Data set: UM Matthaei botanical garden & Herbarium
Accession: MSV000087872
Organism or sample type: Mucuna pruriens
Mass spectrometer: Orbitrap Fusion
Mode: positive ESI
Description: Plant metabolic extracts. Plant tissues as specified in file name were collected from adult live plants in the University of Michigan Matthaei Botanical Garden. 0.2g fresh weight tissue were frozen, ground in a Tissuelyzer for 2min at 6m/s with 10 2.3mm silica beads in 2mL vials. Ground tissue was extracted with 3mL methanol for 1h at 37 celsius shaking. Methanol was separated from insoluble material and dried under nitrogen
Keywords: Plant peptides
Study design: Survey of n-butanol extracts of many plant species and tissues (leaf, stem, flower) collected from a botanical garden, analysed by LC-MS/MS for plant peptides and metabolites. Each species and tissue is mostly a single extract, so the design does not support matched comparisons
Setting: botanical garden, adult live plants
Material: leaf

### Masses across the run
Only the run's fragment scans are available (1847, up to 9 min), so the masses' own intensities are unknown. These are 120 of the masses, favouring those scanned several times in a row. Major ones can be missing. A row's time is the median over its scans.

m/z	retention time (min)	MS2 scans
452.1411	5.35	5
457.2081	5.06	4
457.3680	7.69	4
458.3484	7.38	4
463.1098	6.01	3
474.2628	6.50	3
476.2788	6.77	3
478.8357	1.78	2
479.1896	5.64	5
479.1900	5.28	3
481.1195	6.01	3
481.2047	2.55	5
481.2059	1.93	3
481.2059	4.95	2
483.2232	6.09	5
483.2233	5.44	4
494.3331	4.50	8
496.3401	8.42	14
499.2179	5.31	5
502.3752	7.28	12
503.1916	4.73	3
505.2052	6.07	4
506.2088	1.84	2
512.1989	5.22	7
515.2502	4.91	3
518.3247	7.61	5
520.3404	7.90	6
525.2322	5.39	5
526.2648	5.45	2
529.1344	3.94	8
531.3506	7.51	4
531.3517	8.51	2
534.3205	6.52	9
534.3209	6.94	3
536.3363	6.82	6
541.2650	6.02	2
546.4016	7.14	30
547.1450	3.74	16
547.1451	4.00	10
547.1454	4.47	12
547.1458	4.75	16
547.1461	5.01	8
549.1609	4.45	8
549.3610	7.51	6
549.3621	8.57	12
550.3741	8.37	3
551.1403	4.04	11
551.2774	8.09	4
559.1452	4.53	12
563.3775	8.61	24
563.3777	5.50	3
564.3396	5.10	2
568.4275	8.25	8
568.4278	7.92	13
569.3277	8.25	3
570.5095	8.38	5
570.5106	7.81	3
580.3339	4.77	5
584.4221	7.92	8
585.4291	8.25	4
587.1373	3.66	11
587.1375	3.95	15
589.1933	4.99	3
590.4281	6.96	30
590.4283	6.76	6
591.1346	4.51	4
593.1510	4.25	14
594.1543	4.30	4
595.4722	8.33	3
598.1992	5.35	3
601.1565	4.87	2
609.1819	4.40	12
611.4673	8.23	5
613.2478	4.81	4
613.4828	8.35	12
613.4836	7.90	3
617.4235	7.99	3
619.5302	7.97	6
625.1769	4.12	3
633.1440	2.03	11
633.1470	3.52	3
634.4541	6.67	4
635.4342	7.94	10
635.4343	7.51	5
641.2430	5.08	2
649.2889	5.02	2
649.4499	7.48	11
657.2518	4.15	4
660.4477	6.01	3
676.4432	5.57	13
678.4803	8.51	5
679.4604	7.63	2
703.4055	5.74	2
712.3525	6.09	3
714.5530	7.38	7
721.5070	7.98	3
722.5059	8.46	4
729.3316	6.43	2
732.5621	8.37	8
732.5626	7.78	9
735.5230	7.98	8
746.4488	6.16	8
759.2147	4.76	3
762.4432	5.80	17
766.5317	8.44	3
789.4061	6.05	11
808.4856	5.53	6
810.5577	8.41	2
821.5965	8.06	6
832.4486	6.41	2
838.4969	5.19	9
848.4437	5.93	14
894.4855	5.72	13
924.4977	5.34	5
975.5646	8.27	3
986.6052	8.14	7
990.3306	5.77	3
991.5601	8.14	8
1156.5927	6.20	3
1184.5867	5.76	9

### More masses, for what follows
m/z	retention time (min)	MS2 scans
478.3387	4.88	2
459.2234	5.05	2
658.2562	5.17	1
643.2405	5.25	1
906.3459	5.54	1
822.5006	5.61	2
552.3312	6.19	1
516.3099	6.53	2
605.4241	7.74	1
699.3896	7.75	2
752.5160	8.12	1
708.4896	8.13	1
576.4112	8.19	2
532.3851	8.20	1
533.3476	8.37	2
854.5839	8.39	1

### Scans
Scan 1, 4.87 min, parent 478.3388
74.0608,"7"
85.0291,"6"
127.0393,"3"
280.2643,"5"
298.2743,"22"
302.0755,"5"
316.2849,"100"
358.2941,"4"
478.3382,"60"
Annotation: Tentatively the lipid HexCer 18:0;O2 (C24H47NO8, [M+H]+). (p = 0.60).
Peaks:
  m/z 74.0608 C3H8NO+
  m/z 85.0291 C4H5O2+
  m/z 280.2643 C18H34NO+ loss of C6H14O7
  m/z 298.2743 C18H36NO2+ loss of C6H12O6
  m/z 316.2849 C18H38NO3+ loss of C6H10O5
  m/z 478.3382 C24H48NO8+ precursor

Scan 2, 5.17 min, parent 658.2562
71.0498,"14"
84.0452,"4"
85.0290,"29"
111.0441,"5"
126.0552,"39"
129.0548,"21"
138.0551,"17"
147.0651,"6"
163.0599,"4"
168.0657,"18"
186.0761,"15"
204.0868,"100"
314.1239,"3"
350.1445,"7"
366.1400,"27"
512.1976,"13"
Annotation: Tentatively Glycan Le-Y Tetra, CC(=O)NC1C(O)OC(CO)C(OC2OC(CO)C(O)C(O)C2OC2OC(C)C(O)C(O)C2O)C1OC1OC(C)C(O)C(O)C1O or a related isomer (C26H45NO19, [M+H-H2O]+). (p = 0.65). Class: Organooxygen compounds.
Ranked candidates for C26H45NO19 [M+H-H2O]+:
  Glycan Le-Y Tetra, CC(=O)NC1C(O)OC(CO)C(OC2OC(CO)C(O)C(O)C2OC2OC(C)C(O)C(O)C2O)C1OC1OC(C)C(O)C(O)C1O (0.07)
  Glycan Le-b Tetra, CC(=O)NC1C(O)OC(CO)C(OC2OC(C)C(O)C(O)C2O)C1OC1OC(CO)C(O)C(O)C1OC1OC(C)C(O)C(O)C1O (0.04)
  not listed (0.89)
Peaks:
  m/z 71.0498 C4H7O+
  m/z 85.0290 C4H5O2+
  m/z 111.0441 C6H7O2+
  m/z 126.0552 C6H8NO2+
  m/z 129.0548 C6H9O3+
  m/z 138.0551 C7H8NO2+
  m/z 147.0651 C6H11O4+
  m/z 168.0657 C8H10NO3+
  m/z 186.0761 C8H12NO4+
  m/z 204.0868 C8H14NO5+
  m/z 350.1445 C14H24NO9+
  m/z 366.1400 C14H24NO10+
  m/z 512.1976 C20H34NO14+ loss of C6H10O4

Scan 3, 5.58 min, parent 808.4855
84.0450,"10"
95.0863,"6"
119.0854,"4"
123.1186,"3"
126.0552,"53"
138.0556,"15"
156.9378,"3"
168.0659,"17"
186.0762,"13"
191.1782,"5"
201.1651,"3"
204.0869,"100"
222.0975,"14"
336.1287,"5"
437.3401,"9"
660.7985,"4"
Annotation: Tentatively CC(=O)NC1C(OC2CCC3(C)C(CCC4(C)C3CC=C3C5CC(C)(C)CCC5(C(=O)O)C(O)CC34C)C2(C)C)OC(COC2OCC(O)C(O)C2O)C(O)C1O or a related isomer (C43H69NO13, [M+H]+). (p = 0.51).
Ranked candidates for C43H69NO13 [M+H]+:
  CC(=O)NC1C(OC2CCC3(C)C(CCC4(C)C3CC=C3C5CC(C)(C)CCC5(C(=O)O)C(O)CC34C)C2(C)C)OC(COC2OCC(O)C(O)C2O)C(O)C1O (0.10)
  not listed (0.90)
Peaks:
  m/z 84.0450 C4H6NO+
  m/z 95.0863 C7H11+
  m/z 119.0854 C9H11+
  m/z 126.0552 C6H8NO2+
  m/z 138.0556 C7H8NO2+
  m/z 168.0659 C8H10NO3+
  m/z 186.0762 C8H12NO4+
  m/z 204.0869 C8H14NO5+
  m/z 222.0975 C8H16NO6+
  m/z 336.1287 C13H22NO9+

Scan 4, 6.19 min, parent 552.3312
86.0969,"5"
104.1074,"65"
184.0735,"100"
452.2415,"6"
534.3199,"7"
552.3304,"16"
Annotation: Tentatively the lipid LPC 18:2;O2 (C26H50NO9P, [M+H]+). (p = 0.91).
Peaks:
  m/z 86.0969 C5H12N+
  m/z 104.1074 C5H14NO+
  m/z 184.0735 C5H15NO4P+
  m/z 452.2415 C20H39NO8P+ loss of C6H12O
  m/z 534.3199 C26H49NO8P+ loss of H2O
  m/z 552.3304 C26H51NO9P+ precursor

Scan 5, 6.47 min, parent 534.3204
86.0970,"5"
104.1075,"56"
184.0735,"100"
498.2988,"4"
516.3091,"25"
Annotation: Probably PC 18:2, C26H48NO8P, as [M+H]+. (p = 0.88).
Peaks:
  m/z 86.0970 C5H12N+
  m/z 104.1075 C5H14NO+
  m/z 184.0735 C5H15NO4P+
  m/z 498.2988 C26H45NO6P+ loss of 2 H2O
  m/z 516.3091 C26H47NO7P+ loss of H2O

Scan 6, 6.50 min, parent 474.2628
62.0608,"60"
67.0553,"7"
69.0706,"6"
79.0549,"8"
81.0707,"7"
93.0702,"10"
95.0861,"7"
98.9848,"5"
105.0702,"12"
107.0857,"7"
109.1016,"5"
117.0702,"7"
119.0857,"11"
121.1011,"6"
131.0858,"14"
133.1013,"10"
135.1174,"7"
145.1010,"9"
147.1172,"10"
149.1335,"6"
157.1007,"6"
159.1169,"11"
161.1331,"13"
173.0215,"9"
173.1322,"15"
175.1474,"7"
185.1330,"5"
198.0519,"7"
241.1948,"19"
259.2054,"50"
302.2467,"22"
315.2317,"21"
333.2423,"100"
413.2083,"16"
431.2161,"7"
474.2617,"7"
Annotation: LPE 18:4, C23H40NO7P, [M+H]+; lysophosphatidylethanolamine by its class-specific fragments.
Peaks:
  m/z 62.0608 C2H8NO+
  m/z 67.0553 C5H7+
  m/z 69.0706 C5H9+
  m/z 79.0549 C6H7+
  m/z 81.0707 C6H9+
  m/z 93.0702 C7H9+
  m/z 95.0861 C7H11+
  m/z 98.9848 H4O4P+
  m/z 105.0702 C8H9+
  m/z 107.0857 C8H11+
  m/z 109.1016 C8H13+
  m/z 117.0702 C9H9+
  m/z 119.0857 C9H11+
  m/z 121.1011 C9H13+
  m/z 131.0858 C10H11+
  m/z 133.1013 C10H13+
  m/z 135.1174 C10H15+
  m/z 145.1010 C11H13+
  m/z 147.1172 C11H15+
  m/z 149.1335 C11H17+
  m/z 157.1007 C12H13+
  m/z 159.1169 C12H15+
  m/z 161.1331 C12H17+
  m/z 173.0215 C3H10O6P+
  m/z 173.1322 C13H17+
  m/z 175.1474 C13H19+
  m/z 185.1330 C14H17+
  m/z 198.0519 C5H13NO5P+
  m/z 241.1948 C18H25+
  m/z 259.2054 C18H27O+
  m/z 315.2317 C21H31O2+
  m/z 333.2423 C21H33O3+ loss of C2H8NO4P
  m/z 413.2083 C21H34O6P+ loss of C2H7NO
  m/z 474.2617 C23H41NO7P+ precursor

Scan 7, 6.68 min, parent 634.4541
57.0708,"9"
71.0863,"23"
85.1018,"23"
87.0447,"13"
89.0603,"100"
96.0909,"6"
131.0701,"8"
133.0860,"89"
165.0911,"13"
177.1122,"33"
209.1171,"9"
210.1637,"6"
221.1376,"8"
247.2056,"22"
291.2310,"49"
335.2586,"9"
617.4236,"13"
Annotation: [M+NH4]+ of Nonoxynol-9 (C33H60O10); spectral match. C(CCCCC)CCCc1ccc(OCCOCCOCCOCCOCCOCCOCCOCCOCCO)cc1.
Peaks:
  m/z 57.0708 C4H9+
  m/z 71.0863 C5H11+
  m/z 85.1018 C6H13+
  m/z 87.0447 C4H7O2+
  m/z 89.0603 C4H9O2+
  m/z 131.0701 C6H11O3+
  m/z 133.0860 C6H13O3+
  m/z 165.0911 C10H13O2+
  m/z 177.1122 C8H17O4+
  m/z 209.1171 C12H17O3+
  m/z 247.2056 C17H27O+
  m/z 335.2586 C21H35O3+

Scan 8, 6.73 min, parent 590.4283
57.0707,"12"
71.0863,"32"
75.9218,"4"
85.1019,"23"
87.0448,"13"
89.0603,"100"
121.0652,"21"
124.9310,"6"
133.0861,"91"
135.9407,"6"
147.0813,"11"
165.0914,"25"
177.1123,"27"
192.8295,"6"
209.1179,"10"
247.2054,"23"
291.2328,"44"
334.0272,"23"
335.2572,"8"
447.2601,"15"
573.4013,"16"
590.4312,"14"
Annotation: Tentatively CCCCCCCCCc1ccc(OCCOCCOCCOCCOCCOCCOCCOCCO)cc1 or a related isomer (C31H56O9, [M+NH4]+). (p = 0.53). Class: Phenol ethers.
Ranked candidates for C31H56O9 [M+NH4]+:
  CCCCCCCCCc1ccc(OCCOCCOCCOCCOCCOCCOCCOCCO)cc1 (0.42)
  CCCCCCC(C)(C)c1ccc(OCCOCCOCCOCCOCCOCCOCCOCCO)cc1 (0.07)
  CCC(C)CCC(CC)c1ccc(OCCOCCOCCOCCOCCOCCOCCOCCO)cc1 (0.03)
  not listed (0.48)
Peaks:
  m/z 57.0707 C4H9+
  m/z 71.0863 C5H11+
  m/z 85.1019 C6H13+
  m/z 87.0448 C4H7O2+
  m/z 121.0652 C8H9O+
  m/z 147.0813 C10H11O+
  m/z 165.0914 C10H13O2+
  m/z 209.1179 C12H17O3+
  m/z 247.2054 C17H27O+
  m/z 291.2328 C19H31O2+
  m/z 447.2601 C22H39O9+ loss of C9H21N
  m/z 573.4013 C31H57O9+ loss of NH3
  m/z 590.4312 C31H60NO9+ precursor

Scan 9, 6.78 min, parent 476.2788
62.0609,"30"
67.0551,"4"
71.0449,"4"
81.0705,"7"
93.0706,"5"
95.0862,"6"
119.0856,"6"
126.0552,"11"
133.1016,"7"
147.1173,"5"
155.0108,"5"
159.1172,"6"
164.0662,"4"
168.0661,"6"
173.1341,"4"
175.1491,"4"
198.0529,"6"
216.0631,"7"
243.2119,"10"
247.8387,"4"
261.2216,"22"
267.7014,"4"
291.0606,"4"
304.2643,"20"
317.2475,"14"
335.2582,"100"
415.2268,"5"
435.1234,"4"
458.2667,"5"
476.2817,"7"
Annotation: Lipid: LPE 18:3 (C23H42NO7P, [M+H]+).
Peaks:
  m/z 62.0609 C2H8NO+
  m/z 67.0551 C5H7+
  m/z 81.0705 C6H9+
  m/z 93.0706 C7H9+
  m/z 95.0862 C7H11+
  m/z 119.0856 C9H11+
  m/z 126.0552 C6H8NO2+
  m/z 133.1016 C10H13+
  m/z 147.1173 C11H15+
  m/z 155.0108 C3H8O5P+
  m/z 159.1172 C12H15+
  m/z 168.0661 C8H10NO3+
  m/z 198.0529 C5H13NO5P+
  m/z 216.0631 C5H15NO6P+
  m/z 243.2119 C18H27+
  m/z 261.2216 C18H29O+
  m/z 304.2643 C20H34NO+ loss of C3H9O6P
  m/z 317.2475 C21H33O2+
  m/z 335.2582 C21H35O3+ loss of C2H8NO4P
  m/z 458.2667 C23H41NO6P+ loss of H2O
  m/z 476.2817 C23H43NO7P+ precursor

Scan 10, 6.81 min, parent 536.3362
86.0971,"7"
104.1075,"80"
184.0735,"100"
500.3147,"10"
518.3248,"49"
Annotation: Tentatively the lipid LPC 18:2;O (C26H50NO8P, [M+H]+). (p = 0.95).
Peaks:
  m/z 86.0971 C5H12N+
  m/z 104.1075 C5H14NO+
  m/z 184.0735 C5H15NO4P+
  m/z 500.3147 C26H47NO6P+ loss of 2 H2O
  m/z 518.3248 C26H49NO7P+ loss of H2O

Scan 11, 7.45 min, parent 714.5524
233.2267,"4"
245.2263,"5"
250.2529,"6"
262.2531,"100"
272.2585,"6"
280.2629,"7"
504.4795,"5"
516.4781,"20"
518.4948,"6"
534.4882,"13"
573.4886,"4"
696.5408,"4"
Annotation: Tentatively the lipid HexCer 34:2;O3 (C40H75NO9, [M+H]+). (p = 0.63).
Peaks:
  m/z 233.2267 C17H29+
  m/z 245.2263 C18H29+
  m/z 250.2529 C17H32N+
  m/z 262.2531 C18H32N+
  m/z 272.2585 C16H34NO2+
  m/z 280.2629 C18H34NO+
  m/z 504.4795 C33H62NO2+
  m/z 516.4781 C34H62NO2+ loss of C6H14O7
  m/z 518.4948 C34H64NO2+ loss of C6H12O7
  m/z 534.4882 C34H64NO3+ loss of C6H12O6
  m/z 573.4886 C37H65O4+
  m/z 696.5408 C40H74NO8+ loss of H2O

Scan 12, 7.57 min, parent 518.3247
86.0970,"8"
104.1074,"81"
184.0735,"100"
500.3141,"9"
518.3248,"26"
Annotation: Lipid: LPC 18:3 (C26H48NO7P, [M+H]+). The chain is known only by its carbons and double bonds.
Peaks:
  m/z 86.0970 C5H12N+
  m/z 104.1074 C5H14NO+
  m/z 184.0735 C5H15NO4P+
  m/z 500.3141 C26H47NO6P+ loss of H2O
  m/z 518.3248 C26H49NO7P+ precursor

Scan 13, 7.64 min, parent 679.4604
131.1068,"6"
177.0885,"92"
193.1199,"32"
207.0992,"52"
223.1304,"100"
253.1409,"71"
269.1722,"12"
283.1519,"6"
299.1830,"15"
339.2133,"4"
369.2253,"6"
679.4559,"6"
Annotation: [M+Na]+ of C33H68O12, probably PPG (11), CC(O)COC(C)COC(C)COC(C)COC(C)COC(C)COC(C)COC(C)COC(C)COC(C)COC(C)CO. Another ion of the same compound would help confirm this. (p = 0.75).
Peaks:
  m/z 131.1068 C7H15O2+
  m/z 269.1722 C13H26NaO4+
  m/z 299.1830 C14H28NaO5+
  m/z 679.4559 C33H68NaO12+ precursor

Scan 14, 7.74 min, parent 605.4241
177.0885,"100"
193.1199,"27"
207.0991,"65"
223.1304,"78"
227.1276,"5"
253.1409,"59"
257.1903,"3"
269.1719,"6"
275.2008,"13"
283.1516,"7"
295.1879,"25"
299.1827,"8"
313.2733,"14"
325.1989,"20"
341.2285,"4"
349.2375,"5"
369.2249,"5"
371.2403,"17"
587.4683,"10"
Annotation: Tentatively Polidocanol, CCCCCCCCCCCCOCCOCCOCCOCCOCCOCCOCCOCCOCCO or a related isomer (C30H62O10, [M+Na]+). Another ion of the same compound would help confirm this. (p = 0.70).
Peaks:
  m/z 227.1276 C12H19O4+
  m/z 269.1719 C13H26NaO4+
  m/z 275.2008 C18H27O2+
  m/z 299.1827 C14H28NaO5+
  m/z 313.2733 C19H37O3+
  m/z 371.2403 C18H36NaO6+

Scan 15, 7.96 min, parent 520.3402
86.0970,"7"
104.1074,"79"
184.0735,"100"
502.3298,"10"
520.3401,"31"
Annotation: LPC 18:2, C26H50NO7P, [M+H]+; lysophosphatidylcholine by its class-specific fragments.
Peaks:
  m/z 86.0970 C5H12N+
  m/z 104.1074 C5H14NO+
  m/z 184.0735 C5H15NO4P+
  m/z 502.3298 C26H49NO6P+ loss of H2O
  m/z 520.3401 C26H51NO7P+ precursor

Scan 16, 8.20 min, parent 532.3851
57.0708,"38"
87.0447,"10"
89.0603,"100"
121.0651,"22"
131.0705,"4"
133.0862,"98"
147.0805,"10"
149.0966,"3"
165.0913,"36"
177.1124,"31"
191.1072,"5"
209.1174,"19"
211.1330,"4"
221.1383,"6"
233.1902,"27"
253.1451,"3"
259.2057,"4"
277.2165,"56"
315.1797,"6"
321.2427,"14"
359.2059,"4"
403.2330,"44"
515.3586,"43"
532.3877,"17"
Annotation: [M+NH4]+ of C28H50O8, probably CC(C)(C)CC(C)(C)c1ccc(OCCOCCOCCOCCOCCOCCOCCO)cc1. (p = 0.79). Class: Benzene and substituted derivatives.
Ranked candidates for C28H50O8 [M+NH4]+:
  CC(C)(C)CC(C)(C)c1ccc(OCCOCCOCCOCCOCCOCCOCCO)cc1 (0.79)
  not listed (0.21)
Peaks:
  m/z 57.0708 C4H9+
  m/z 87.0447 C4H7O2+
  m/z 121.0651 C8H9O+
  m/z 131.0705 C6H11O3+
  m/z 147.0805 C10H11O+
  m/z 165.0913 C10H13O2+
  m/z 191.1072 C12H15O2+
  m/z 209.1174 C12H17O3+
  m/z 211.1330 C12H19O3+
  m/z 233.1902 C16H25O+
  m/z 277.2165 C18H29O2+
  m/z 315.1797 C16H27O6+
  m/z 403.2330 C20H35O8+ loss of C8H19N
  m/z 515.3586 C28H51O8+ loss of NH3
  m/z 532.3877 C28H54NO8+ precursor

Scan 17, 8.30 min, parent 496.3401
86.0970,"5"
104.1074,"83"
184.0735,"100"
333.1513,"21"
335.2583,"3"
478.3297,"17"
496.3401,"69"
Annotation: LPC 16:0, C24H50NO7P, [M+H]+; lysophosphatidylcholine by its class-specific fragments. The spectrum gives chain length, not branching or attachment site.
Peaks:
  m/z 86.0970 C5H12N+
  m/z 104.1074 C5H14NO+
  m/z 184.0735 C5H15NO4P+
  m/z 478.3297 C24H49NO6P+ loss of H2O
  m/z 496.3401 C24H51NO7P+ precursor

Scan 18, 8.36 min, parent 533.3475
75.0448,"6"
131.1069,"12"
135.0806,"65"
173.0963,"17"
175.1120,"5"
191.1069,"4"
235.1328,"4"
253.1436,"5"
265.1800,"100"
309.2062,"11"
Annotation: [M+H]+ of C31H48O7, probably CCCCOCCOCC(O)COc1ccc(C(C)(C)c2ccc(OCC(O)COCCCC)cc2)cc1. (p = 0.74). Class: Benzene and substituted derivatives.
Ranked candidates for C31H48O7 [M+H]+:
  CCCCOCCOCC(O)COc1ccc(C(C)(C)c2ccc(OCC(O)COCCCC)cc2)cc1 (0.74)
  not listed (0.26)
Peaks:
  m/z 75.0448 C3H7O2+
  m/z 131.1069 C7H15O2+
  m/z 135.0806 C9H11O+
  m/z 173.0963 C12H13O+
  m/z 175.1120 C12H15O+
  m/z 191.1069 C12H15O2+
  m/z 253.1436 C14H21O4+
  m/z 265.1800 C16H25O3+
  m/z 309.2062 C18H29O4+

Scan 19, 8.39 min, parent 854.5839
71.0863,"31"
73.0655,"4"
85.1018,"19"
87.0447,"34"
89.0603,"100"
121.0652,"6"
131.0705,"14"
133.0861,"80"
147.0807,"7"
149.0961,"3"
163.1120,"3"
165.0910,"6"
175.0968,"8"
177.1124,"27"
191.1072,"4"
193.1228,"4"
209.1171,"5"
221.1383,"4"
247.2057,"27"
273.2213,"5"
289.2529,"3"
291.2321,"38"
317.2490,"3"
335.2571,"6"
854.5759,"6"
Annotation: Tentatively CCCCCCCCCc1ccc(OCCOCCOCCOCCOCCOCCOCCOCCOCCOCCOCCOCCOCCOCCO)cc1 or a related isomer (C43H80O15, [M+NH4]+). (p = 0.52). Class: Phenol ethers.
Ranked candidates for C43H80O15 [M+NH4]+:
  CCCCCCCCCc1ccc(OCCOCCOCCOCCOCCOCCOCCOCCOCCOCCOCCOCCOCCOCCO)cc1 (0.33)
  CCC(C)CCC(CC)c1ccc(OCCOCCOCCOCCOCCOCCOCCOCCOCCOCCOCCOCCOCCOCCO)cc1 (0.06)
  CCCCCCC(C)(C)c1ccc(OCCOCCOCCOCCOCCOCCOCCOCCOCCOCCOCCOCCOCCOCCO)cc1 (0.04)
  not listed (0.57)
Peaks:
  m/z 71.0863 C5H11+
  m/z 85.1018 C6H13+
  m/z 87.0447 C4H7O2+
  m/z 89.0603 C4H9O2+
  m/z 121.0652 C8H9O+
  m/z 131.0705 C6H11O3+
  m/z 133.0861 C6H13O3+
  m/z 147.0807 C10H11O+
  m/z 165.0910 C10H13O2+
  m/z 175.0968 C8H15O4+
  m/z 177.1124 C8H17O4+
  m/z 191.1072 C12H15O2+
  m/z 209.1171 C12H17O3+
  m/z 247.2057 C17H27O+
  m/z 273.2213 C19H29O+
  m/z 291.2321 C19H31O2+
  m/z 854.5759 C43H84NO15+ precursor

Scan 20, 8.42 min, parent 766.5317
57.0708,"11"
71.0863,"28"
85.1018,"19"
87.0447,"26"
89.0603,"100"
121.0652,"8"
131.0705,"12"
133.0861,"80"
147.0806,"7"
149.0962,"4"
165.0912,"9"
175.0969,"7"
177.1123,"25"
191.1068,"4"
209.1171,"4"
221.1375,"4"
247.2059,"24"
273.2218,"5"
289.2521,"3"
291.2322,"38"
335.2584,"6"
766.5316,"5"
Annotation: Tentatively CCCCCCCCCc1ccc(OCCOCCOCCOCCOCCOCCOCCOCCOCCOCCOCCOCCO)cc1 or a related isomer (C39H72O13, [M+NH4]+). (p = 0.52).
Ranked candidates for C39H72O13 [M+NH4]+:
  CCCCCCCCCc1ccc(OCCOCCOCCOCCOCCOCCOCCOCCOCCOCCOCCOCCO)cc1 (0.33)
  CCCCCCC(C)(C)c1ccc(OCCOCCOCCOCCOCCOCCOCCOCCOCCOCCOCCOCCO)cc1 (0.04)
  not listed (0.63)
Peaks:
  m/z 57.0708 C4H9+
  m/z 71.0863 C5H11+
  m/z 85.1018 C6H13+
  m/z 87.0447 C4H7O2+
  m/z 89.0603 C4H9O2+
  m/z 121.0652 C8H9O+
  m/z 131.0705 C6H11O3+
  m/z 133.0861 C6H13O3+
  m/z 147.0806 C10H11O+
  m/z 165.0912 C10H13O2+
  m/z 175.0969 C8H15O4+
  m/z 177.1123 C8H17O4+
  m/z 247.2059 C17H27O+
  m/z 273.2218 C19H29O+
  m/z 291.2322 C19H31O2+
  m/z 335.2584 C21H35O3+
  m/z 766.5316 C39H76NO13+ precursor

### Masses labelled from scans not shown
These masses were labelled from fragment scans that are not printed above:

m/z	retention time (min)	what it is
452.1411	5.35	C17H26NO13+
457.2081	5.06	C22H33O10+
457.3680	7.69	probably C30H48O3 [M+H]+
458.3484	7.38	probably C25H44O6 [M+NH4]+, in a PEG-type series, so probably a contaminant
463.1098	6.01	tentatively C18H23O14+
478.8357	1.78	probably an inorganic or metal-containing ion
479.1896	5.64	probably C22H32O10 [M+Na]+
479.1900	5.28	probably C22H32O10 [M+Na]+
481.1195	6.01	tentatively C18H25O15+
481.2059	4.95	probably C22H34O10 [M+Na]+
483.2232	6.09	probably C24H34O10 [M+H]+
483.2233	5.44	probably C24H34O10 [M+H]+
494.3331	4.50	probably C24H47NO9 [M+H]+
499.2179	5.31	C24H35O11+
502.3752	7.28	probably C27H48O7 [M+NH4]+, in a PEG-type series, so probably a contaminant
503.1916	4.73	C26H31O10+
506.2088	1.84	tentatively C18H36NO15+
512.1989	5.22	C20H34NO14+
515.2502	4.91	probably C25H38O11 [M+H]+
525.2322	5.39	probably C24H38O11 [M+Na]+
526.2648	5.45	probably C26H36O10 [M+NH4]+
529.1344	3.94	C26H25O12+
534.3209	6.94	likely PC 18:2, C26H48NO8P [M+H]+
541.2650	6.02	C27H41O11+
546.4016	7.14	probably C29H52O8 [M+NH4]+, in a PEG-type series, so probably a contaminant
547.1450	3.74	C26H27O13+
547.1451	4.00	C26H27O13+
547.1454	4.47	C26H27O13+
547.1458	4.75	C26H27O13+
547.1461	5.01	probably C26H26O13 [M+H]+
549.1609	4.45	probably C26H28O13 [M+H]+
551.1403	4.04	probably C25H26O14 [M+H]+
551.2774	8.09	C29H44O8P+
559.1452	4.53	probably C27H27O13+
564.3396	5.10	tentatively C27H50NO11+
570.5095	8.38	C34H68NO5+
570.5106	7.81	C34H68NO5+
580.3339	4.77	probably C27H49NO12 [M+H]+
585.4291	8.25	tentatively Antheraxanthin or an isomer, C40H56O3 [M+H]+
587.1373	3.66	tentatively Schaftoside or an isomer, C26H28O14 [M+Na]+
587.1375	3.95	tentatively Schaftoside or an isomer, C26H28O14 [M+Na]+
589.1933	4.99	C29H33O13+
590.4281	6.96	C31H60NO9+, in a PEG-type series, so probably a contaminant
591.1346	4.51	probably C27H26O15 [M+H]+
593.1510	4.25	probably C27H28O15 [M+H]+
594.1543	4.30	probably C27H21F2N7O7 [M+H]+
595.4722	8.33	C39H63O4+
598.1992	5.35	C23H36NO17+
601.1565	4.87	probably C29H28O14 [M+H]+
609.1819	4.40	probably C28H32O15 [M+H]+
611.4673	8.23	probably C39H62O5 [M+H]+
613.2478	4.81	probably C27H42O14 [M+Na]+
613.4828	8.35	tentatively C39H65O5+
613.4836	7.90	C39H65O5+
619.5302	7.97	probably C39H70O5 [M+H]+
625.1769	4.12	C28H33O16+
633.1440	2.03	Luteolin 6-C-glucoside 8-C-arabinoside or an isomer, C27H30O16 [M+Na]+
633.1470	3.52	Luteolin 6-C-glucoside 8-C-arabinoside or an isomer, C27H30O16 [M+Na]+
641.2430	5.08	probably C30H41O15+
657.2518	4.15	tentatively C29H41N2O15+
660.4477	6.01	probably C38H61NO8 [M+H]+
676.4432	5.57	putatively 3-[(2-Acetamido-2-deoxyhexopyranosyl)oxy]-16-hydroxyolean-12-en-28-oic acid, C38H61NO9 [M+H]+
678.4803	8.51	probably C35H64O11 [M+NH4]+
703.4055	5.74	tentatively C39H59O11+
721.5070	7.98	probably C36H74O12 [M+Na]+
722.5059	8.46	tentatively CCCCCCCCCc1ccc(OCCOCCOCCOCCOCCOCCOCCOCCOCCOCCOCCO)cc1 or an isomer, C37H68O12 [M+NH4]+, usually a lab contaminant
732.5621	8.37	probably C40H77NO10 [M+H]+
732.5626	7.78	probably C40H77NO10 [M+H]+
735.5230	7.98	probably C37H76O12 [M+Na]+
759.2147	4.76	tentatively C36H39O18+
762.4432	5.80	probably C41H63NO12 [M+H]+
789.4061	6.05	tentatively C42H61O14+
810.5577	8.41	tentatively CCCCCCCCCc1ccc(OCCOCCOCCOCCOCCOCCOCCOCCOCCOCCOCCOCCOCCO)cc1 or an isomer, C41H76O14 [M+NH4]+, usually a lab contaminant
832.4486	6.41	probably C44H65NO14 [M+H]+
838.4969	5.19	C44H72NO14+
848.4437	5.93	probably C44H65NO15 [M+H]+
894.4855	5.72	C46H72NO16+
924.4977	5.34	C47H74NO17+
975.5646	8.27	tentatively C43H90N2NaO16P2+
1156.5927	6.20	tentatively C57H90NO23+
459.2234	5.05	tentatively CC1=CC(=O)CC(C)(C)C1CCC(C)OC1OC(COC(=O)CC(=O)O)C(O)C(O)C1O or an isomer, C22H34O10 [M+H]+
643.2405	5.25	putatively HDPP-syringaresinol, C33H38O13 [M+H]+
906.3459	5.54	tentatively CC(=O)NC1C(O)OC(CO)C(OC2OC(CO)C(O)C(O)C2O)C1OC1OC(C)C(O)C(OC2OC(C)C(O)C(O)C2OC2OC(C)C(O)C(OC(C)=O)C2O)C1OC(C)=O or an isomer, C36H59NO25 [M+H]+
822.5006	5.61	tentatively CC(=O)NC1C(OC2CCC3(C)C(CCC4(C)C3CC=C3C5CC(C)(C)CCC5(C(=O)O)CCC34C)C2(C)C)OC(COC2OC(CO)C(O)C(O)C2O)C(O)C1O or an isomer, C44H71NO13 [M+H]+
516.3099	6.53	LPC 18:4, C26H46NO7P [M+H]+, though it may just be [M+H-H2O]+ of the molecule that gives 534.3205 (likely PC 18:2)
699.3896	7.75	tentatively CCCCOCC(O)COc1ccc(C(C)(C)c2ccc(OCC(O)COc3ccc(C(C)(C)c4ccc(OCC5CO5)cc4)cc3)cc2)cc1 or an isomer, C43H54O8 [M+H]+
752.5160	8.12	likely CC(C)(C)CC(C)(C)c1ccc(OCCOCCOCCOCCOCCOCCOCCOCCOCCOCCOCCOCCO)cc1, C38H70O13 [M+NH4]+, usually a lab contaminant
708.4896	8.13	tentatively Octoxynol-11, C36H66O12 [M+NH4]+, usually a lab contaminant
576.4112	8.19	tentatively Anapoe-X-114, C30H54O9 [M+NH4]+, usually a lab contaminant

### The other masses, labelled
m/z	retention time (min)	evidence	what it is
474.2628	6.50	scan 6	LPE 18:4, C23H40NO7P [M+H]+
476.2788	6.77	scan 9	LPE 18:3, C23H42NO7P [M+H]+
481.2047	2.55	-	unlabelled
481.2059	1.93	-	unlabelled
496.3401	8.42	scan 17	LPC 16:0, C24H50NO7P [M+H]+
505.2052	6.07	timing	probably [M+Na]+ of the molecule that gives 483.2232 (C24H34O10)
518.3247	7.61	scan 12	LPC 18:3, C26H48NO7P [M+H]+
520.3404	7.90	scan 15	LPC 18:2, C26H50NO7P [M+H]+
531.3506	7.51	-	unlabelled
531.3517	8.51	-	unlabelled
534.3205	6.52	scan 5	likely PC 18:2, C26H48NO8P [M+H]+
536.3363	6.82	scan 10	tentatively LPC 18:2;O, C26H50NO8P [M+H]+
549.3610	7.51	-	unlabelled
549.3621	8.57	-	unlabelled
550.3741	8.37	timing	probably [M+NH4]+ of the molecule that gives 533.3476 (C31H48O7), usually a lab contaminant
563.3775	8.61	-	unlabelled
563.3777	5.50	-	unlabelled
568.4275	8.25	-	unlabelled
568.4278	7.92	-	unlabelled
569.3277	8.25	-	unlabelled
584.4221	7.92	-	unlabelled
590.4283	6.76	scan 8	tentatively CCCCCCCCCc1ccc(OCCOCCOCCOCCOCCOCCOCCOCCO)cc1 or an isomer, C31H56O9 [M+NH4]+, usually a lab contaminant
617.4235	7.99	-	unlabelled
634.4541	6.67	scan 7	putatively Nonoxynol-9, C33H60O10 [M+NH4]+, usually a lab contaminant
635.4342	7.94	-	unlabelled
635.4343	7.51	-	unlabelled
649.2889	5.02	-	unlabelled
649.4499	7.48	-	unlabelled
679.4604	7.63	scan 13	likely PPG (11), C33H68O12 [M+Na]+, usually a lab contaminant
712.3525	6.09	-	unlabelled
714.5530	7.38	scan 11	tentatively HexCer 34:2;O3, C40H75NO9 [M+H]+
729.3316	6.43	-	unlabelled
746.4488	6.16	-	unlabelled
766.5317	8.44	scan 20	tentatively CCCCCCCCCc1ccc(OCCOCCOCCOCCOCCOCCOCCOCCOCCOCCOCCOCCO)cc1 or an isomer, C39H72O13 [M+NH4]+, usually a lab contaminant
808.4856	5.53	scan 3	tentatively CC(=O)NC1C(OC2CCC3(C)C(CCC4(C)C3CC=C3C5CC(C)(C)CCC5(C(=O)O)C(O)CC34C)C2(C)C)OC(COC2OCC(O)C(O)C2O)C(O)C1O or an isomer, C43H69NO13 [M+H]+
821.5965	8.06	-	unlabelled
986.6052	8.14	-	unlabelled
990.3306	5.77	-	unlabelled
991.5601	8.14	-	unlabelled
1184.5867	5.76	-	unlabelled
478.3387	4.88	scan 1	tentatively HexCer 18:0;O2, C24H47NO8 [M+H]+
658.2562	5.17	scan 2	tentatively Glycan Le-Y Tetra or an isomer, C26H45NO19 [M+H-H2O]+
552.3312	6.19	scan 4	tentatively LPC 18:2;O2, C26H50NO9P [M+H]+
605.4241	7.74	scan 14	tentatively Polidocanol or an isomer, C30H62O10 [M+Na]+, usually a lab contaminant
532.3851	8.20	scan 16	likely CC(C)(C)CC(C)(C)c1ccc(OCCOCCOCCOCCOCCOCCOCCO)cc1, C28H50O8 [M+NH4]+, usually a lab contaminant
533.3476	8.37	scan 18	likely CCCCOCCOCC(O)COc1ccc(C(C)(C)c2ccc(OCC(O)COCCCC)cc2)cc1, C31H48O7 [M+H]+, usually a lab contaminant
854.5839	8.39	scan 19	tentatively CCCCCCCCCc1ccc(OCCOCCOCCOCCOCCOCCOCCOCCOCCOCCOCCOCCOCCOCCO)cc1 or an isomer, C43H80O15 [M+NH4]+, usually a lab contaminant

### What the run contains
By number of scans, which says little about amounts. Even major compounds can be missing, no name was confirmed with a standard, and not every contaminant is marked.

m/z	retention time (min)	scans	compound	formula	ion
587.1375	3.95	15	tentatively Schaftoside or an isomer	C26H28O14	[M+Na]+
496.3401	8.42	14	LPC 16:0	C24H50NO7P	[M+H]+
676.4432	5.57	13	putatively 3-[(2-Acetamido-2-deoxyhexopyranosyl)oxy]-16-hydroxyolean-12-en-28-oic acid	C38H61NO9	[M+H]+
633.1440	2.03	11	Luteolin 6-C-glucoside 8-C-arabinoside or an isomer	C27H30O16	[M+Na]+
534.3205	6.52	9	likely PC 18:2	C26H48NO8P	[M+H]+
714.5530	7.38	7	tentatively HexCer 34:2;O3	C40H75NO9	[M+H]+
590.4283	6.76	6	tentatively CCCCCCCCCc1ccc(OCCOCCOCCOCCOCCOCCOCCOCCO)cc1 or an isomer, usually a lab contaminant	C31H56O9	[M+NH4]+
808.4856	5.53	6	tentatively CC(=O)NC1C(OC2CCC3(C)C(CCC4(C)C3CC=C3C5CC(C)(C)CCC5(C(=O)O)C(O)CC34C)C2(C)C)OC(COC2OCC(O)C(O)C2O)C(O)C1O or an isomer	C43H69NO13	[M+H]+
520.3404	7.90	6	LPC 18:2	C26H50NO7P	[M+H]+
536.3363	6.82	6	tentatively LPC 18:2;O	C26H50NO8P	[M+H]+
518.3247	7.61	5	LPC 18:3	C26H48NO7P	[M+H]+
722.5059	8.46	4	tentatively CCCCCCCCCc1ccc(OCCOCCOCCOCCOCCOCCOCCOCCOCCOCCOCCO)cc1 or an isomer, usually a lab contaminant	C37H68O12	[M+NH4]+
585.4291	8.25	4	tentatively Antheraxanthin or an isomer	C40H56O3	[M+H]+
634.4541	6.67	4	putatively Nonoxynol-9, usually a lab contaminant	C33H60O10	[M+NH4]+
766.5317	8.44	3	tentatively CCCCCCCCCc1ccc(OCCOCCOCCOCCOCCOCCOCCOCCOCCOCCOCCOCCO)cc1 or an isomer, usually a lab contaminant	C39H72O13	[M+NH4]+
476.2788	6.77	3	LPE 18:3	C23H42NO7P	[M+H]+
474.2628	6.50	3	LPE 18:4	C23H40NO7P	[M+H]+
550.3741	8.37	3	likely CCCCOCCOCC(O)COc1ccc(C(C)(C)c2ccc(OCC(O)COCCCC)cc2)cc1, usually a lab contaminant	C31H48O7	probably [M+NH4]+
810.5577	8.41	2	tentatively CCCCCCCCCc1ccc(OCCOCCOCCOCCOCCOCCOCCOCCOCCOCCOCCOCCOCCO)cc1 or an isomer, usually a lab contaminant	C41H76O14	[M+NH4]+
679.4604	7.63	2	likely PPG (11), usually a lab contaminant	C33H68O12	[M+Na]+
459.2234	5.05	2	tentatively CC1=CC(=O)CC(C)(C)C1CCC(C)OC1OC(COC(=O)CC(=O)O)C(O)C(O)C1O or an isomer	C22H34O10	[M+H]+
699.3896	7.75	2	tentatively CCCCOCC(O)COc1ccc(C(C)(C)c2ccc(OCC(O)COc3ccc(C(C)(C)c4ccc(OCC5CO5)cc4)cc3)cc2)cc1 or an isomer	C43H54O8	[M+H]+
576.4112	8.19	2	tentatively Anapoe-X-114, usually a lab contaminant	C30H54O9	[M+NH4]+
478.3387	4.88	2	tentatively HexCer 18:0;O2	C24H47NO8	[M+H]+
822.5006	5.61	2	tentatively CC(=O)NC1C(OC2CCC3(C)C(CCC4(C)C3CC=C3C5CC(C)(C)CCC5(C(=O)O)CCC34C)C2(C)C)OC(COC2OC(CO)C(O)C(O)C2O)C(O)C1O or an isomer	C44H71NO13	[M+H]+
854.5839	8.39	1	tentatively CCCCCCCCCc1ccc(OCCOCCOCCOCCOCCOCCOCCOCCOCCOCCOCCOCCOCCOCCO)cc1 or an isomer, usually a lab contaminant	C43H80O15	[M+NH4]+
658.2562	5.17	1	tentatively Glycan Le-Y Tetra or an isomer	C26H45NO19	[M+H-H2O]+
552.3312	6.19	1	tentatively LPC 18:2;O2	C26H50NO9P	[M+H]+
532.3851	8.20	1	likely CC(C)(C)CC(C)(C)c1ccc(OCCOCCOCCOCCOCCOCCOCCO)cc1, usually a lab contaminant	C28H50O8	[M+NH4]+
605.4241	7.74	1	tentatively Polidocanol or an isomer, usually a lab contaminant	C30H62O10	[M+Na]+
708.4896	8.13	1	tentatively Octoxynol-11, usually a lab contaminant	C36H66O12	[M+NH4]+
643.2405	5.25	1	putatively HDPP-syringaresinol	C33H38O13	[M+H]+
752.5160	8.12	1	likely CC(C)(C)CC(C)(C)c1ccc(OCCOCCOCCOCCOCCOCCOCCOCCOCCOCCOCCOCCO)cc1, usually a lab contaminant	C38H70O13	[M+NH4]+
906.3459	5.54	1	tentatively CC(=O)NC1C(O)OC(CO)C(OC2OC(CO)C(O)C(O)C2O)C1OC1OC(C)C(O)C(OC2OC(C)C(O)C(O)C2OC2OC(C)C(O)C(OC(C)=O)C2O)C1OC(C)=O or an isomer	C36H59NO25	[M+H]+